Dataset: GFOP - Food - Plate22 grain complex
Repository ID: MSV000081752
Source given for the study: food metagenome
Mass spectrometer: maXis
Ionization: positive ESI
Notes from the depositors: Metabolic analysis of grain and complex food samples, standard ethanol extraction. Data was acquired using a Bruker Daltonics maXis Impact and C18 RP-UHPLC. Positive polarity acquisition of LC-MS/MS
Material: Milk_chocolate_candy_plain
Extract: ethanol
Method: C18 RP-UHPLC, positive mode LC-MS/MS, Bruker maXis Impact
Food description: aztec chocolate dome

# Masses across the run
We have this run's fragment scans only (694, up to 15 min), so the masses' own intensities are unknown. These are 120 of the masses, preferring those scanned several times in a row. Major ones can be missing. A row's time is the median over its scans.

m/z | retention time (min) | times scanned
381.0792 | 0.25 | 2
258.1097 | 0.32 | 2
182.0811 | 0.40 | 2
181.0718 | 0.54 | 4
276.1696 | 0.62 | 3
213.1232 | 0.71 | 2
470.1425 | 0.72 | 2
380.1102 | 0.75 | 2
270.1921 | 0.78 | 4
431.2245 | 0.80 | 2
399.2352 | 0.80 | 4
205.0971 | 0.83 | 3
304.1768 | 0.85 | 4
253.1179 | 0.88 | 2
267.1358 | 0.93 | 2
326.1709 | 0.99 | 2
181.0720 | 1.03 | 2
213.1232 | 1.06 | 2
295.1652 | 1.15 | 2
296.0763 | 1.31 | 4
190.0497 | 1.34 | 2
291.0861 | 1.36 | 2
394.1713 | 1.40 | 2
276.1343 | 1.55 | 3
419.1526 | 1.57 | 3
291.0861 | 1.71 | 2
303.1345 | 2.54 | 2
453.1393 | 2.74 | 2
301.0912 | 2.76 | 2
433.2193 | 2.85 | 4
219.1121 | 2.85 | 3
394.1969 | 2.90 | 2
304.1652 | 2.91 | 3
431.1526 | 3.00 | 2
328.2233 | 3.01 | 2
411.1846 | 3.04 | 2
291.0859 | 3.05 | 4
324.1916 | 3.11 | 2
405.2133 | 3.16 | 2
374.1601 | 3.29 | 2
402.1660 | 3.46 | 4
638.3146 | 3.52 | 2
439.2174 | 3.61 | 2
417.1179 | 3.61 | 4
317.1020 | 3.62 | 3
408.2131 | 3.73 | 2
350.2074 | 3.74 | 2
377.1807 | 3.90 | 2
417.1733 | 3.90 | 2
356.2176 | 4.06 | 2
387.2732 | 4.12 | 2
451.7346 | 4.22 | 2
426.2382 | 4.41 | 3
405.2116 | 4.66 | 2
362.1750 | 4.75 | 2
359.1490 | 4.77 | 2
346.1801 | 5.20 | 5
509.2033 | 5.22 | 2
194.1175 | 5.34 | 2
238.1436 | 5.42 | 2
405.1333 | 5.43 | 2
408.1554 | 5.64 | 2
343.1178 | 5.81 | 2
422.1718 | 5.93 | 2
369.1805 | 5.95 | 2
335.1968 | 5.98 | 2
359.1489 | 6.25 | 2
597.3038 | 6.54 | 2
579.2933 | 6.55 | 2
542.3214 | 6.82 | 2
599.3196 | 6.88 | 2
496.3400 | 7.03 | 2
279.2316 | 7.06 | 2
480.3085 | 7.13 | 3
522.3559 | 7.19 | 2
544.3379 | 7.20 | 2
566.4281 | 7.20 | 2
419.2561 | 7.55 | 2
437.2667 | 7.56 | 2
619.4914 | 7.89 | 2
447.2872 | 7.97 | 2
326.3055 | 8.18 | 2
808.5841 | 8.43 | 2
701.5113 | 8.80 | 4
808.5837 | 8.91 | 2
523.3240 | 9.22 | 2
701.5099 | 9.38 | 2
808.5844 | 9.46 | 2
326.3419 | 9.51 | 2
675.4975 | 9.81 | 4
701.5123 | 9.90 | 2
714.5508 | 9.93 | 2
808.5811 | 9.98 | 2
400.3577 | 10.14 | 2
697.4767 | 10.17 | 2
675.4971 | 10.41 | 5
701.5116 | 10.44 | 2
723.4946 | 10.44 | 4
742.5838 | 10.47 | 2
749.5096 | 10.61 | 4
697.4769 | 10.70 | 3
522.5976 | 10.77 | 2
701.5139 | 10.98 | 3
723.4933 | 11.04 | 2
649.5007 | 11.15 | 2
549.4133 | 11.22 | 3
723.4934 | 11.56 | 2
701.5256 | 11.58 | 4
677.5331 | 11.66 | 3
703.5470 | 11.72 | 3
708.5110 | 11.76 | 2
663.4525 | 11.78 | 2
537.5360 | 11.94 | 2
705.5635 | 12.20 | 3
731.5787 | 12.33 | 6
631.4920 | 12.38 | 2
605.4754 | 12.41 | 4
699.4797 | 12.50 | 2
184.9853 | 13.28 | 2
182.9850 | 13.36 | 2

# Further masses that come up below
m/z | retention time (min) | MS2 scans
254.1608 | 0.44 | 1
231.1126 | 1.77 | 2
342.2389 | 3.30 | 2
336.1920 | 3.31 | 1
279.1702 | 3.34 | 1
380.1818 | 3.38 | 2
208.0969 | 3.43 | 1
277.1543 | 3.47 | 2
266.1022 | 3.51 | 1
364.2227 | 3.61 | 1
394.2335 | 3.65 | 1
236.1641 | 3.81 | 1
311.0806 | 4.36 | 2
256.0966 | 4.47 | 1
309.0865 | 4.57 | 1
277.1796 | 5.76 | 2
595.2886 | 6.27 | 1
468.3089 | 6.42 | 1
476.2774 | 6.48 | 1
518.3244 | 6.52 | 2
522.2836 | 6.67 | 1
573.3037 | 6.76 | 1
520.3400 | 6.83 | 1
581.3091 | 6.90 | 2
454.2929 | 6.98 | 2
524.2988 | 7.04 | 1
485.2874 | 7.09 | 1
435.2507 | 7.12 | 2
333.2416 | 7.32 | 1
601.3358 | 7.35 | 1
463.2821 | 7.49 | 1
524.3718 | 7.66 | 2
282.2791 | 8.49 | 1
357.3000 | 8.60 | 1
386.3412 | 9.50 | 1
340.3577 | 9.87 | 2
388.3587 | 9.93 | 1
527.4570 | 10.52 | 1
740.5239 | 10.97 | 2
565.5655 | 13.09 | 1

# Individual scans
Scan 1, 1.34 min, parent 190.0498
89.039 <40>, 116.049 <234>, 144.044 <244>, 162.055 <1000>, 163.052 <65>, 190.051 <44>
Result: [M+H]+ of C10H7NO3, probably Kynurenic acid, O=C(O)c1cc(=O)c2ccccc2[nH]1. Estimated probability 0.79. Class: Quinolines and derivatives.
Fragment ions:
89.039: C7H5+
116.049: C8H6N+ loss of C2H2O3
162.055: C9H8NO2+ loss of CO
190.051: precursor
Candidates for C10H7NO3 [M+H]+, with the chance of each:
Kynurenic acid, O=C(O)c1cc(=O)c2ccccc2[nH]1, p=0.79
8-hydroxy-2-quinolinecarboxylic acid, O=C(O)c1ccc2cccc(O)c2n1, p=0.05
other, p=0.16

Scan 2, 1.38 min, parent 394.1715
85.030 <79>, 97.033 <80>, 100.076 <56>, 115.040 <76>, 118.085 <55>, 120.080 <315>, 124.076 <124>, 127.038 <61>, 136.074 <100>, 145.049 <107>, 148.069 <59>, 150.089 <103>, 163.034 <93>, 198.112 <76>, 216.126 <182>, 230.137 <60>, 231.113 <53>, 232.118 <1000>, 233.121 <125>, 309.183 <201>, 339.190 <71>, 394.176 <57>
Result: [M+H]+ of C16H27NO10; a weak lead is CC(C)C(C#N)OC1OC(COC2OCC(O)(CO)C2O)C(O)C(O)C1O or something close to it. Estimated probability 0.52.
Fragment ions:
100.076: C5H10NO+
115.040: C5H7O3+
124.076: C7H10NO+
145.049: C6H9O4+
198.112: C10H16NO3+
232.118: C10H18NO5+
394.176: precursor

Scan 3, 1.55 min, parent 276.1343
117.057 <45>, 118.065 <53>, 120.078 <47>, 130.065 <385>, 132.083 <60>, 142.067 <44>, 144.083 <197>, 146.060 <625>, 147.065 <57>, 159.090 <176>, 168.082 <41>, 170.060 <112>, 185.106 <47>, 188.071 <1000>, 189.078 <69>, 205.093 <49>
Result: Likely Alanyl-tryptophan, CC(N)C(=O)NC(Cc1c[nH]c2ccccc12)C(=O)O or a close isomer (C14H17N3O3, [M+H]+). Estimated probability 0.71. Class: Carboxylic acids and derivatives.
Fragment ions:
118.065: C8H8N+
130.065: C9H8N+
146.060: C9H8NO+
170.060: C11H8NO+
188.071: C11H10NO2+ loss of C3H8N2O

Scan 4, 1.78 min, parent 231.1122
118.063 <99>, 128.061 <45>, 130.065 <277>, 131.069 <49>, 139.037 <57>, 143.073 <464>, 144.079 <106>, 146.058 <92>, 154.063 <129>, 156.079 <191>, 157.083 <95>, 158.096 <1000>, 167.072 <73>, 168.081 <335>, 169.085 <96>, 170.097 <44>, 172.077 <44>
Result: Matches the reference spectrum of Tetrahydroharman-3-carboxylic acid. Formula C13H14N2O2, ion [M+H]+, structure CC1NC(C(=O)O)Cc2c1[nH]c1ccccc21.
Fragment ions:
130.065: C9H8N+ indolylmethyl (quinolinium)
143.073: C10H9N+•
168.081: C12H10N+ loss of CH5NO2
170.097: C12H12N+ loss of CH3NO2

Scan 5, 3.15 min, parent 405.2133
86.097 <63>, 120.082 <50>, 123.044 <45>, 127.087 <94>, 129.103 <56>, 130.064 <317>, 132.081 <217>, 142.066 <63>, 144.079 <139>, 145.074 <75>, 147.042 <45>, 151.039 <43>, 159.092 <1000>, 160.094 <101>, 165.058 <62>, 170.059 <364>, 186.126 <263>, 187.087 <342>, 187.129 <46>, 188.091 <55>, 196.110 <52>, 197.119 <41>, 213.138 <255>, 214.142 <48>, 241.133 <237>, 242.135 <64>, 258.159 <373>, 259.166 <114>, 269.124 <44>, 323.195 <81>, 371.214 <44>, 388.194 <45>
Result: [M+H]+ of C20H28N4O5; a weak lead is CC(C)C(NC(=O)C(N)Cc1c[nH]c2ccccc12)C(=O)NC(C(=O)O)C(C)O or something close to it. Estimated probability 0.63.
Fragment ions:
86.097: C5H12N+
123.044: C7H7O2+
127.087: C6H11N2O+
129.103: C6H13N2O+
130.064: C9H8N+
132.081: C9H10N+
142.066: C10H8N+
151.039: C8H7O3+
159.092: C10H11N2+
170.059: C11H8NO+
187.087: C11H11N2O+
213.138: C14H17N2+
241.133: C15H17N2O+
259.166: C12H23N2O4+
269.124: C11H17N4O4+
323.195: C17H27N2O4+ loss of C3H2N2O

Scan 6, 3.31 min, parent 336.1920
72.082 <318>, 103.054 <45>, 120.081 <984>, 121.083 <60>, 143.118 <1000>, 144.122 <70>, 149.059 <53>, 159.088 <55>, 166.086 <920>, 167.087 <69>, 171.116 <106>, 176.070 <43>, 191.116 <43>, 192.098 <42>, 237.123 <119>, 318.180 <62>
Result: [M+H]+ of C17H25N3O4; a weak lead is Ala-Val-Phe, CC(N)C(=O)NC(C(=O)NC(Cc1ccccc1)C(=O)O)C(C)C or something close to it. Estimated probability 0.52. Class: Polypeptides.
Fragment ions:
103.054: C8H7+
120.081: C8H10N+
143.118: C7H15N2O+
149.059: C9H9O2+
166.086: C9H12NO2+
176.070: C10H10NO2+
192.098: C6H14N3O4+
237.123: C12H17N2O3+ loss of C5H9NO
Candidates for C17H25N3O4 [M+H]+, with the chance of each:
Ala-Val-Phe, CC(N)C(=O)NC(C(=O)NC(Cc1ccccc1)C(=O)O)C(C)C, p=0.25
Val-Ala-Phe, CC(NC(=O)C(N)C(C)C)C(=O)NC(Cc1ccccc1)C(=O)O, p=0.07
other, p=0.68

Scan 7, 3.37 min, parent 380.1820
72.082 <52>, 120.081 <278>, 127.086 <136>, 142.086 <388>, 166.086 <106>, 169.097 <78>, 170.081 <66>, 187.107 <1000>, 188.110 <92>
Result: [M+H]+ of C18H25N3O6; a weak lead is Asp-Val-Phe, CC(C)C(NC(=O)C(N)CC(=O)O)C(=O)NC(Cc1ccccc1)C(=O)O or something close to it. Estimated probability 0.70.
Fragment ions:
120.081: C8H10N+
127.086: C6H11N2O+
142.086: C7H12NO2+
166.086: C9H12NO2+
169.097: C8H13N2O2+
170.081: C8H12NO3+
187.107: C8H15N2O3+

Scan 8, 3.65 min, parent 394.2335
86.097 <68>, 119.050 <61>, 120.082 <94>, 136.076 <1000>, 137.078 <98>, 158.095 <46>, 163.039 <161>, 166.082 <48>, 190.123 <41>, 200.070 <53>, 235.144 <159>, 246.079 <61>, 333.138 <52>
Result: [M+H]+ of C20H31N3O5; a weak lead is Tyr-Val-Leu, CC(C)CC(NC(=O)C(NC(=O)C(N)Cc1ccc(O)cc1)C(C)C)C(=O)O or something close to it. Estimated probability 0.50.
Fragment ions:
86.097: C5H12N+
119.050: C8H7O+
120.082: C8H10N+
136.076: C8H10NO+
163.039: C9H7O3+
166.082: C4H12N3O4+
190.123: C12H16NO+
235.144: C13H19N2O2+
Candidates for C20H31N3O5 [M+H]+, with the chance of each:
Tyr-Val-Leu, CC(C)CC(NC(=O)C(NC(=O)C(N)Cc1ccc(O)cc1)C(C)C)C(=O)O, p=0.21
Tyr-Val-Ile, CCC(C)C(NC(=O)C(NC(=O)C(N)Cc1ccc(O)cc1)C(C)C)C(=O)O, p=0.17
Tyr-Leu-Val, CC(C)CC(NC(=O)C(N)Cc1ccc(O)cc1)C(=O)NC(C(=O)O)C(C)C, p=0.07
CCCCC(NC(=O)C(NC(=O)C(N)Cc1ccc(O)cc1)C(C)C)C(=O)O, p=0.04
Val-Tyr-Ile, CCC(C)C(NC(=O)C(Cc1ccc(O)cc1)NC(=O)C(N)C(C)C)C(=O)O, p=0.03
other, p=0.48

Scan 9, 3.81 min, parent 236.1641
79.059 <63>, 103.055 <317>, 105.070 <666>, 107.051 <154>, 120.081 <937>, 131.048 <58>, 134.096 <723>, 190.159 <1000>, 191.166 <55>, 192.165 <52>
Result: [M+H]+ of C14H21NO2; a weak lead is 2-(pentylamino)-3-phenylpropanoic acid, CCCCCNC(Cc1ccccc1)C(=O)O or something close to it. Estimated probability 0.51. Class: Carboxylic acids and derivatives.
Fragment ions:
103.055: C8H7+
105.070: C8H9+
120.081: C8H10N+
134.096: C9H12N+
190.159: C13H20N+ loss of CH2O2
Candidates for C14H21NO2 [M+H]+, with the chance of each:
2-(pentylamino)-3-phenylpropanoic acid, CCCCCNC(Cc1ccccc1)C(=O)O, p=0.39
2-(3-methylbutylamino)-3-phenylpropanoic acid, CC(C)CCNC(Cc1ccccc1)C(=O)O, p=0.16
other, p=0.45

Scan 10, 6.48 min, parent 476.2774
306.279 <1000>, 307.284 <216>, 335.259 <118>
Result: Likely the lipid LPE 18:3 (C23H42NO7P, [M+H]+). Estimated probability 0.85.
Fragment ions:
306.279: C20H36NO+
335.259: C21H35O3+

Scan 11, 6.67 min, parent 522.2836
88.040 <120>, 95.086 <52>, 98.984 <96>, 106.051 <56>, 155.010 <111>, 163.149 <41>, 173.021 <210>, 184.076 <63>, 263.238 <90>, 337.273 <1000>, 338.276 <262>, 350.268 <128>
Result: Likely the lipid LPS 18:2 (C24H44NO9P, [M+H]+). Estimated probability 0.72.
Fragment ions:
88.040: C3H6NO2+
95.086: C7H11+
98.984: H4O4P+
155.010: C3H8O5P+
163.149: C12H19+
173.021: C3H10O6P+
184.076: C12H10NO+
263.238: C18H31O+
337.273: C21H37O3+
350.268: C21H36NO3+

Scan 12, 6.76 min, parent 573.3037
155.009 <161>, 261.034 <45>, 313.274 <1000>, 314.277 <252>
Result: Likely the lipid LPI 16:0 (C25H49O12P, [M+H]+). Estimated probability 0.90.
Fragment ions:
313.274: C19H37O3+

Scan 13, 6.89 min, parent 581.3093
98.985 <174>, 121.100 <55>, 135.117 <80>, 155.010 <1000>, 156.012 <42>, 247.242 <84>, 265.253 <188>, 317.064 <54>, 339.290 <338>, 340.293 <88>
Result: Tentatively the lipid LPI 18:1 (C27H51O12P, [M+H-H2O]+). Estimated probability 0.54.
Fragment ions:
98.985: H4O4P+
121.100: C9H13+
135.117: C10H15+
155.010: C3H8O5P+
247.242: C18H31+
265.253: C18H33O+
339.290: C21H39O3+

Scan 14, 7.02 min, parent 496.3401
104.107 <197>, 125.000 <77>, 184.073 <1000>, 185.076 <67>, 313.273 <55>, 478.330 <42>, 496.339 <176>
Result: Fragments are those of a lysophosphatidylcholine. Mass fits LPC 16:0, C24H50NO7P, as [M+H]+.
Fragment ions:
104.107: C5H14NO+
125.000: C2H6O4P+
184.073: C5H15NO4P+
313.273: C19H37O3+
478.330: C24H49NO6P+ loss of H2O
496.339: precursor

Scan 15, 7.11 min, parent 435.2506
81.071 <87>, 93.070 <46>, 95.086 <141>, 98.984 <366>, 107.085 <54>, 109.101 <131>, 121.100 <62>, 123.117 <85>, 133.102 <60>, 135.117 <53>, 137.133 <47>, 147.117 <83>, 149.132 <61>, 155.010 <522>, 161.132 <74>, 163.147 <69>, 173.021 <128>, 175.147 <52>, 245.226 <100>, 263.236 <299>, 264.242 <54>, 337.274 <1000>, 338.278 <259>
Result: Tentatively the lipid LPA 18:2 (C21H39O7P, [M+H]+). Estimated probability 0.58.
Fragment ions:
81.071: C6H9+
93.070: C7H9+
95.086: C7H11+
98.984: H4O4P+
107.085: C8H11+
109.101: C8H13+
123.117: C9H15+
135.117: C10H15+
137.133: C10H17+
147.117: C11H15+
155.010: C3H8O5P+
161.132: C12H17+
173.021: C3H10O6P+
175.147: C13H19+
245.226: C18H29+
263.236: C18H31O+
337.274: C21H37O3+ loss of H3PO4

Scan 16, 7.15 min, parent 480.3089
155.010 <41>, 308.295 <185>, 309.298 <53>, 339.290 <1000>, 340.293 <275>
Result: LPE 18:1, C23H46NO7P, [M+H]+; lysophosphatidylethanolamine by its class-specific fragments.
Fragment ions:
155.010: C3H8O5P+
308.295: C20H38NO+
339.290: C21H39O3+

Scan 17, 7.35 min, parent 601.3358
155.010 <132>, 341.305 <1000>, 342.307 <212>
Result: Likely the lipid LPI 18:0 (C27H53O12P, [M+H]+). Estimated probability 0.78.
Fragment ions:
155.010: C3H8O5P+
341.305: C21H41O3+

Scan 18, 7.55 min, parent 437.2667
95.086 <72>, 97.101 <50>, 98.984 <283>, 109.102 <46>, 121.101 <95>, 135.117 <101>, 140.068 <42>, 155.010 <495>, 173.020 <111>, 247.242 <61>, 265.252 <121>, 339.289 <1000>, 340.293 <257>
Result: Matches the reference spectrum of LPA 18:1: C21H41O7P, ion [M+H]+. Compound class: lysophosphatidic acid.
Fragment ions:
95.086: C7H11+
97.101: C7H13+
98.984: H4O4P+
109.102: C8H13+
121.101: C9H13+
135.117: C10H15+
155.010: C3H8O5P+
173.020: C3H10O6P+
247.242: C18H31+
265.252: C18H33O+
339.289: C21H39O3+ loss of H3PO4

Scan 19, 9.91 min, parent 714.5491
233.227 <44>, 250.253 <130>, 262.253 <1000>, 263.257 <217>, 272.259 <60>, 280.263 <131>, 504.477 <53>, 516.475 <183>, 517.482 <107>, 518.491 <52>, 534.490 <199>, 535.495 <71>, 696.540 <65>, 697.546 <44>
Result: Tentatively the lipid HexCer 34:2;O3 (C40H75NO9, [M+H]+). Estimated probability 0.53.
Fragment ions:
233.227: C17H29+
250.253: C17H32N+
262.253: C18H32N+
272.259: C16H34NO2+
280.263: C18H34NO+
504.477: C33H62NO2+
517.482: C31H65O5+
534.490: C34H64NO3+
696.540: C40H74NO8+ loss of H2O

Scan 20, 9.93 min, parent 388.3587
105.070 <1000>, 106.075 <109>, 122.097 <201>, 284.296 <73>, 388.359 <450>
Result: [M+H]+ of C26H45NO; a weak lead is N-(2-phenylethyl)octadecanamide, CCCCCCCCCCCCCCCCCC(=O)NCCc1ccccc1 or something close to it. The candidate was generated in silico. Estimated probability 0.68. Class: Fatty Acyls.
Fragment ions:
105.070: C8H9+
122.097: C8H12N+
284.296: C18H38NO+
388.359: precursor

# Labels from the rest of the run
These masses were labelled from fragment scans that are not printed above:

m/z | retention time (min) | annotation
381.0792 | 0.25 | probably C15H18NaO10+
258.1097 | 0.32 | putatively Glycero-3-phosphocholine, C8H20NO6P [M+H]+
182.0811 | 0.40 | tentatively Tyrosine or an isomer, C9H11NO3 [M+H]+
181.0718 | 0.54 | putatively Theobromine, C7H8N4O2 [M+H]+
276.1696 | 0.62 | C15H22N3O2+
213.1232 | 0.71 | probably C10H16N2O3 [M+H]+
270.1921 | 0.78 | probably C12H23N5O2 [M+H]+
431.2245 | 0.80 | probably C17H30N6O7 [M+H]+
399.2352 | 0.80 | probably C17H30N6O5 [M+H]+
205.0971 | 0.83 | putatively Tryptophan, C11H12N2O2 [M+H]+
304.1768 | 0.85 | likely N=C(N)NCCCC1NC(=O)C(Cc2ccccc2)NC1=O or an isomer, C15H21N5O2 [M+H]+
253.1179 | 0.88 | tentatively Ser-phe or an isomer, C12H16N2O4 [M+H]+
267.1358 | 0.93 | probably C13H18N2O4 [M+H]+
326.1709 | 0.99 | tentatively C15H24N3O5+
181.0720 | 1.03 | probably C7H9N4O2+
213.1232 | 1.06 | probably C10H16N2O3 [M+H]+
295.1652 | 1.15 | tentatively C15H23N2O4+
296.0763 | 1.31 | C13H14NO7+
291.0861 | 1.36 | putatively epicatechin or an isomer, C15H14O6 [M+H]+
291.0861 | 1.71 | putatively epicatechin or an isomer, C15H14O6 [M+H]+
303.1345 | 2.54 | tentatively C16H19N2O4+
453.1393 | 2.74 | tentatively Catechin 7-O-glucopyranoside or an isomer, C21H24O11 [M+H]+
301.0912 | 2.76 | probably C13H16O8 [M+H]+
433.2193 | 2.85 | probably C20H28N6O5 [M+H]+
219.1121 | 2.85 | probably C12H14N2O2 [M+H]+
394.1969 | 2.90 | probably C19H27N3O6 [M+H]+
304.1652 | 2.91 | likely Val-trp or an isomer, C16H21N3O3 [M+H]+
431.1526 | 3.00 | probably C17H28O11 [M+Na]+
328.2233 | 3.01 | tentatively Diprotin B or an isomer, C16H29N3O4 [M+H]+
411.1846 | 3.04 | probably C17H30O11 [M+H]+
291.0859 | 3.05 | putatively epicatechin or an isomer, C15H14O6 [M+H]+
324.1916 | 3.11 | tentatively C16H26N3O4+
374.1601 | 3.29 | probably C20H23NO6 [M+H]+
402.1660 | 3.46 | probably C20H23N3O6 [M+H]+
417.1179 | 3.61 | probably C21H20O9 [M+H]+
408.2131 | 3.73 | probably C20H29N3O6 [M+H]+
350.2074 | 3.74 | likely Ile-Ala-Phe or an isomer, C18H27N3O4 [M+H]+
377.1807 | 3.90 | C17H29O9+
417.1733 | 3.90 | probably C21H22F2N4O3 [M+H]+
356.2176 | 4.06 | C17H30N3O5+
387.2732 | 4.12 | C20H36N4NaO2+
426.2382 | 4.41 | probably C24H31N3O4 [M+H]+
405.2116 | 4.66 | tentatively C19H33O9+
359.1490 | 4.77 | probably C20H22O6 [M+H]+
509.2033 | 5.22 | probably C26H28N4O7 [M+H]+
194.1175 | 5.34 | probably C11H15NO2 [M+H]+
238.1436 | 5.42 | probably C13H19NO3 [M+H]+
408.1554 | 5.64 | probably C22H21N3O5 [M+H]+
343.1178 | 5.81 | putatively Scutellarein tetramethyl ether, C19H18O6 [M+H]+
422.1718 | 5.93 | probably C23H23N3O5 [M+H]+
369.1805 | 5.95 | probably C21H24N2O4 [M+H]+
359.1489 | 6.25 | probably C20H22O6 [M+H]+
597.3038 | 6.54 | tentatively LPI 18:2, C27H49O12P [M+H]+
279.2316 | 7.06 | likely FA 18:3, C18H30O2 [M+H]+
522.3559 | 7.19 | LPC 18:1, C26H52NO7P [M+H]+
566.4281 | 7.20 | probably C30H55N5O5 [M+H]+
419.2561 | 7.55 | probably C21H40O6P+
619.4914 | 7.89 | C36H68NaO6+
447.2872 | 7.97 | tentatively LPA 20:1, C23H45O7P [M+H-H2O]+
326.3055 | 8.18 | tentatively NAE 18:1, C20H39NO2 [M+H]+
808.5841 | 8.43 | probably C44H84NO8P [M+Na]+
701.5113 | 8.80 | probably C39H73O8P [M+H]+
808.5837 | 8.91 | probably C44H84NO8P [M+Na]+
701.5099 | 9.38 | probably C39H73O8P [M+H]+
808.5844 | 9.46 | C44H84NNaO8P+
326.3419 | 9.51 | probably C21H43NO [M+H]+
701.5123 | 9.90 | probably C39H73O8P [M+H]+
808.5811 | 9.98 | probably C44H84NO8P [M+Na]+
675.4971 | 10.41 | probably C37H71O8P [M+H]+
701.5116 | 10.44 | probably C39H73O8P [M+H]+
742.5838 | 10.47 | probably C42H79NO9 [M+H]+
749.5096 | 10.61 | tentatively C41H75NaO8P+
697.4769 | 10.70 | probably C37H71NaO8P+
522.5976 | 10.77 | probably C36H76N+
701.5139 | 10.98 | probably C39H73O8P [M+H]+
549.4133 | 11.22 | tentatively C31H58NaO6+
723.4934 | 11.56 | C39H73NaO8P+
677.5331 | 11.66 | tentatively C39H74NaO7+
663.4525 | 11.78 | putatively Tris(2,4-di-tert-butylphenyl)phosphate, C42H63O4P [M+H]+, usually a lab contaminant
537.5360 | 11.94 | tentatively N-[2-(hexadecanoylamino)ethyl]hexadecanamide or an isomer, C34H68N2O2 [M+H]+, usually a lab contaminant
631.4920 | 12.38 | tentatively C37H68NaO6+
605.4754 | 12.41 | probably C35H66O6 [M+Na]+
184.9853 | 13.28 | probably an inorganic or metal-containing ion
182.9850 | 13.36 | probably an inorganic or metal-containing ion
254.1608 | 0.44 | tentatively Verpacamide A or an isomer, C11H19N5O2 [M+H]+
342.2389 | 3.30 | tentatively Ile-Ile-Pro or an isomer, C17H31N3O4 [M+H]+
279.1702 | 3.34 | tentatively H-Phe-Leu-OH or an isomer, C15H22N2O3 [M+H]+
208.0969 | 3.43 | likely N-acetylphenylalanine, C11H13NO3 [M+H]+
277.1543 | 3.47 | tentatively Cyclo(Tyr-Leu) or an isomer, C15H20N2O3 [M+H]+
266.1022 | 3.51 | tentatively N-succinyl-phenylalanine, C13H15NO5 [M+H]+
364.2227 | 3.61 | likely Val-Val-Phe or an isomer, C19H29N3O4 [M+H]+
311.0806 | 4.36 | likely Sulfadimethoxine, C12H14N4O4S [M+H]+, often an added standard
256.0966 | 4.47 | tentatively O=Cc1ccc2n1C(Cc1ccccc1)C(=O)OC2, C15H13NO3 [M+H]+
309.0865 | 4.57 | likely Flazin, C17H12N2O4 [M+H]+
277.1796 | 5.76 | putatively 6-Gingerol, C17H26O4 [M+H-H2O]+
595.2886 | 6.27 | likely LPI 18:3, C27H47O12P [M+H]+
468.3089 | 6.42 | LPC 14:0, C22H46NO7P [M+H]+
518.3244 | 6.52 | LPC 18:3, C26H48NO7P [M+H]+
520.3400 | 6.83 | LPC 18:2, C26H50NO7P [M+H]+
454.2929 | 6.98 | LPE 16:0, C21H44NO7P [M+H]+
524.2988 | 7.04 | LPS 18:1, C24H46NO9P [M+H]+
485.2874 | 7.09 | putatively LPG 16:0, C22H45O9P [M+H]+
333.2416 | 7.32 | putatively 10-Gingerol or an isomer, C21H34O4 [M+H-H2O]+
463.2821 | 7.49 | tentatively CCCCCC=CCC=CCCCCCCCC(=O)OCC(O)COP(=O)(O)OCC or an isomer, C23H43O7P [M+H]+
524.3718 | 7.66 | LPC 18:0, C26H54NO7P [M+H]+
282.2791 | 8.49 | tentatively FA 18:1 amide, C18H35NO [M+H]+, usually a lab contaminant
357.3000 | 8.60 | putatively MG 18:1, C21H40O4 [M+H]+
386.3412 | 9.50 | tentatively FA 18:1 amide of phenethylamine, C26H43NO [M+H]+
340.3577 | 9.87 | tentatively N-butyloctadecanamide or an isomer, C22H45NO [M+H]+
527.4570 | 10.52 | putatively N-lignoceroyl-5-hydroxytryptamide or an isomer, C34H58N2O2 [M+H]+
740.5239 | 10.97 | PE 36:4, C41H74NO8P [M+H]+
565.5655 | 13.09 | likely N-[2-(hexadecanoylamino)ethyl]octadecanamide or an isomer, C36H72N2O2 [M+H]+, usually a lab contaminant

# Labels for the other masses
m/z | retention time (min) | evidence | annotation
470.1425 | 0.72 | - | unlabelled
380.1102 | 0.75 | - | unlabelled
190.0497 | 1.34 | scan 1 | likely Kynurenic acid, C10H7NO3 [M+H]+
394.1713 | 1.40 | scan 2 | tentatively CC(C)C(C#N)OC1OC(COC2OCC(O)(CO)C2O)C(O)C(O)C1O or an isomer, C16H27NO10 [M+H]+
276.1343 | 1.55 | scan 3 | likely Alanyl-tryptophan or an isomer, C14H17N3O3 [M+H]+
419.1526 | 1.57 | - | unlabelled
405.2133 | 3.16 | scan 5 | tentatively CC(C)C(NC(=O)C(N)Cc1c[nH]c2ccccc12)C(=O)NC(C(=O)O)C(C)O or an isomer, C20H28N4O5 [M+H]+
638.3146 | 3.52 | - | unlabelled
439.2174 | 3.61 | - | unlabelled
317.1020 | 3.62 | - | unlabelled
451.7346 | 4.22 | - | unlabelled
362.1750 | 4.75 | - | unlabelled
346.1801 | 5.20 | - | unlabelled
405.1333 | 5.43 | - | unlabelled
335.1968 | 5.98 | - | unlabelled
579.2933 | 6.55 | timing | probably [M+H-H2O]+ of the molecule that gives 597.3038 (tentatively LPI 18:2)
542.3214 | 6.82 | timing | probably [M+Na]+ of the molecule that gives 520.3400 (LPC 18:2)
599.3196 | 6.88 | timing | probably [M+H]+ of the molecule that gives 581.3091 (tentatively LPI 18:1)
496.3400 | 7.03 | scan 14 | LPC 16:0, C24H50NO7P [M+H]+
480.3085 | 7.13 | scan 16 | LPE 18:1, C23H46NO7P [M+H]+
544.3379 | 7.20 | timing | probably [M+Na]+ of the molecule that gives 522.3559 (LPC 18:1)
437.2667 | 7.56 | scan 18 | putatively LPA 18:1, C21H41O7P [M+H]+
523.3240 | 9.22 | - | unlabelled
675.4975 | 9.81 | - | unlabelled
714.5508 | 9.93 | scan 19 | tentatively HexCer 34:2;O3, C40H75NO9 [M+H]+
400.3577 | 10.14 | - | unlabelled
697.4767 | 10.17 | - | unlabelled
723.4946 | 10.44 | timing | probably [M+Na]+ of the molecule that gives 701.5116 (C39H73O8P)
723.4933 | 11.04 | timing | probably [M+Na]+ of the molecule that gives 701.5139 (C39H73O8P)
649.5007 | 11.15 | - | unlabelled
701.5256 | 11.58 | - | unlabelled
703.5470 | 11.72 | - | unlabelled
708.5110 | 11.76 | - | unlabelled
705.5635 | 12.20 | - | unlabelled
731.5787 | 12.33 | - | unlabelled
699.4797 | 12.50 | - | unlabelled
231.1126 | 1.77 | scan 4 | putatively Tetrahydroharman-3-carboxylic acid, C13H14N2O2 [M+H]+
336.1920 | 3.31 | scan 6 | tentatively Ala-Val-Phe or an isomer, C17H25N3O4 [M+H]+
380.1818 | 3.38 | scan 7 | tentatively Asp-Val-Phe or an isomer, C18H25N3O6 [M+H]+
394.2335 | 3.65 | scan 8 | tentatively Tyr-Val-Leu or an isomer, C20H31N3O5 [M+H]+
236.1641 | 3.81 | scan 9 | tentatively 2-(pentylamino)-3-phenylpropanoic acid or an isomer, C14H21NO2 [M+H]+
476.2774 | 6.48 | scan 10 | likely LPE 18:3, C23H42NO7P [M+H]+
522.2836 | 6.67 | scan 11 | likely LPS 18:2, C24H44NO9P [M+H]+
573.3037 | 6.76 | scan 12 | likely LPI 16:0, C25H49O12P [M+H]+
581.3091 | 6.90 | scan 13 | tentatively LPI 18:1, C27H51O12P [M+H-H2O]+
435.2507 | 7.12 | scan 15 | tentatively LPA 18:2, C21H39O7P [M+H]+
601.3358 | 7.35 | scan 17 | likely LPI 18:0, C27H53O12P [M+H]+
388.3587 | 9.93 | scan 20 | tentatively N-(2-phenylethyl)octadecanamide or an isomer, C26H45NO [M+H]+

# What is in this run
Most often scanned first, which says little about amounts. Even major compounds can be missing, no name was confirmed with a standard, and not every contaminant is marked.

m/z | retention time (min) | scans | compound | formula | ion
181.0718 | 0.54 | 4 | putatively Theobromine | C7H8N4O2 | [M+H]+
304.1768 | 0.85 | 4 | likely N=C(N)NCCCC1NC(=O)C(Cc2ccccc2)NC1=O or an isomer | C15H21N5O2 | [M+H]+
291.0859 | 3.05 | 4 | putatively epicatechin or an isomer | C15H14O6 | [M+H]+
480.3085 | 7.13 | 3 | LPE 18:1 | C23H46NO7P | [M+H]+
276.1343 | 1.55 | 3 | likely Alanyl-tryptophan or an isomer | C14H17N3O3 | [M+H]+
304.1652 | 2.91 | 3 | likely Val-trp or an isomer | C16H21N3O3 | [M+H]+
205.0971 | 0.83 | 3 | putatively Tryptophan | C11H12N2O2 | [M+H]+
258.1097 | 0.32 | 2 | putatively Glycero-3-phosphocholine | C8H20NO6P | [M+H]+
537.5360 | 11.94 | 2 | tentatively N-[2-(hexadecanoylamino)ethyl]hexadecanamide or an isomer, usually a lab contaminant | C34H68N2O2 | [M+H]+
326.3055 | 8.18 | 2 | tentatively NAE 18:1 | C20H39NO2 | [M+H]+
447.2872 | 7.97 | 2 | tentatively LPA 20:1 | C23H45O7P | [M+H-H2O]+
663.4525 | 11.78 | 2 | putatively Tris(2,4-di-tert-butylphenyl)phosphate, usually a lab contaminant | C42H63O4P | [M+H]+
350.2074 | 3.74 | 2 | likely Ile-Ala-Phe or an isomer | C18H27N3O4 | [M+H]+
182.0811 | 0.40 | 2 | tentatively Tyrosine or an isomer | C9H11NO3 | [M+H]+
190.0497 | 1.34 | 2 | likely Kynurenic acid | C10H7NO3 | [M+H]+
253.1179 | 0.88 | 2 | tentatively Ser-phe or an isomer | C12H16N2O4 | [M+H]+
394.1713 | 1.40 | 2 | tentatively CC(C)C(C#N)OC1OC(COC2OCC(O)(CO)C2O)C(O)C(O)C1O or an isomer | C16H27NO10 | [M+H]+
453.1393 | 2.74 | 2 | tentatively Catechin 7-O-glucopyranoside or an isomer | C21H24O11 | [M+H]+
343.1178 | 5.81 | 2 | putatively Scutellarein tetramethyl ether | C19H18O6 | [M+H]+
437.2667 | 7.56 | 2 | putatively LPA 18:1 | C21H41O7P | [M+H]+
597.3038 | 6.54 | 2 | tentatively LPI 18:2 | C27H49O12P | [M+H]+
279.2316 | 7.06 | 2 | likely FA 18:3 | C18H30O2 | [M+H]+
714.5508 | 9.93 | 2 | tentatively HexCer 34:2;O3 | C40H75NO9 | [M+H]+
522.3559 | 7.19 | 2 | LPC 18:1 | C26H52NO7P | [M+H]+
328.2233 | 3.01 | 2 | tentatively Diprotin B or an isomer | C16H29N3O4 | [M+H]+
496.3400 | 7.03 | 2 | LPC 16:0 | C24H50NO7P | [M+H]+
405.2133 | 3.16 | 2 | tentatively CC(C)C(NC(=O)C(N)Cc1c[nH]c2ccccc12)C(=O)NC(C(=O)O)C(C)O or an isomer | C20H28N4O5 | [M+H]+
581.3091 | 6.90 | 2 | tentatively LPI 18:1 | C27H51O12P | [M+H-H2O]+
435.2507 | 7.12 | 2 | tentatively LPA 18:2 | C21H39O7P | [M+H]+
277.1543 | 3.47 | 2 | tentatively Cyclo(Tyr-Leu) or an isomer | C15H20N2O3 | [M+H]+
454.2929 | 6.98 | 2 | LPE 16:0 | C21H44NO7P | [M+H]+
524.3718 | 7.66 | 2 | LPC 18:0 | C26H54NO7P | [M+H]+
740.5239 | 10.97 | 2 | PE 36:4 | C41H74NO8P | [M+H]+
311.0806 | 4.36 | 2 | likely Sulfadimethoxine, often an added standard | C12H14N4O4S | [M+H]+
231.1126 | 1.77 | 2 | putatively Tetrahydroharman-3-carboxylic acid | C13H14N2O2 | [M+H]+
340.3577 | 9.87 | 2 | tentatively N-butyloctadecanamide or an isomer | C22H45NO | [M+H]+
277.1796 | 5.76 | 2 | putatively 6-Gingerol | C17H26O4 | [M+H-H2O]+
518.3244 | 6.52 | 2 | LPC 18:3 | C26H48NO7P | [M+H]+
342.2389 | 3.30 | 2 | tentatively Ile-Ile-Pro or an isomer | C17H31N3O4 | [M+H]+
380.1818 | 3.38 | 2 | tentatively Asp-Val-Phe or an isomer | C18H25N3O6 | [M+H]+
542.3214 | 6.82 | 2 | LPC 18:2 | C26H50NO7P | probably [M+Na]+
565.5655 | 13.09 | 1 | likely N-[2-(hexadecanoylamino)ethyl]octadecanamide or an isomer, usually a lab contaminant | C36H72N2O2 | [M+H]+
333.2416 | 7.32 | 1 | putatively 10-Gingerol or an isomer | C21H34O4 | [M+H-H2O]+
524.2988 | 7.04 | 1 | LPS 18:1 | C24H46NO9P | [M+H]+
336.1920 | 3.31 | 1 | tentatively Ala-Val-Phe or an isomer | C17H25N3O4 | [M+H]+
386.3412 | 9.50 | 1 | tentatively FA 18:1 amide of phenethylamine | C26H43NO | [M+H]+
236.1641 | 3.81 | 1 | tentatively 2-(pentylamino)-3-phenylpropanoic acid or an isomer | C14H21NO2 | [M+H]+
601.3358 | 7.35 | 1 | likely LPI 18:0 | C27H53O12P | [M+H]+
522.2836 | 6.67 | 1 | likely LPS 18:2 | C24H44NO9P | [M+H]+
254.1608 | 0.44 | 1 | tentatively Verpacamide A or an isomer | C11H19N5O2 | [M+H]+
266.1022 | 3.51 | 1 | tentatively N-succinyl-phenylalanine | C13H15NO5 | [M+H]+
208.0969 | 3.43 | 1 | likely N-acetylphenylalanine | C11H13NO3 | [M+H]+
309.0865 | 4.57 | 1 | likely Flazin | C17H12N2O4 | [M+H]+
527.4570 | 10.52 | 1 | putatively N-lignoceroyl-5-hydroxytryptamide or an isomer | C34H58N2O2 | [M+H]+
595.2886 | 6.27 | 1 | likely LPI 18:3 | C27H47O12P | [M+H]+
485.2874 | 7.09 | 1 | putatively LPG 16:0 | C22H45O9P | [M+H]+
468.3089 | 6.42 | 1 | LPC 14:0 | C22H46NO7P | [M+H]+
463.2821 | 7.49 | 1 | tentatively CCCCCC=CCC=CCCCCCCCC(=O)OCC(O)COP(=O)(O)OCC or an isomer | C23H43O7P | [M+H]+
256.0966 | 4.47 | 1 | tentatively O=Cc1ccc2n1C(Cc1ccccc1)C(=O)OC2 | C15H13NO3 | [M+H]+
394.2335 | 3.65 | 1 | tentatively Tyr-Val-Leu or an isomer | C20H31N3O5 | [M+H]+
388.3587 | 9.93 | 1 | tentatively N-(2-phenylethyl)octadecanamide or an isomer | C26H45NO | [M+H]+
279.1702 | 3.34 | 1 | tentatively H-Phe-Leu-OH or an isomer | C15H22N2O3 | [M+H]+
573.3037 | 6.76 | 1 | likely LPI 16:0 | C25H49O12P | [M+H]+
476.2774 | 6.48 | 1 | likely LPE 18:3 | C23H42NO7P | [M+H]+
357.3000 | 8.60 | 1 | putatively MG 18:1 | C21H40O4 | [M+H]+
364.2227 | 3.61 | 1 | likely Val-Val-Phe or an isomer | C19H29N3O4 | [M+H]+
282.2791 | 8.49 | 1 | tentatively FA 18:1 amide, usually a lab contaminant | C18H35NO | [M+H]+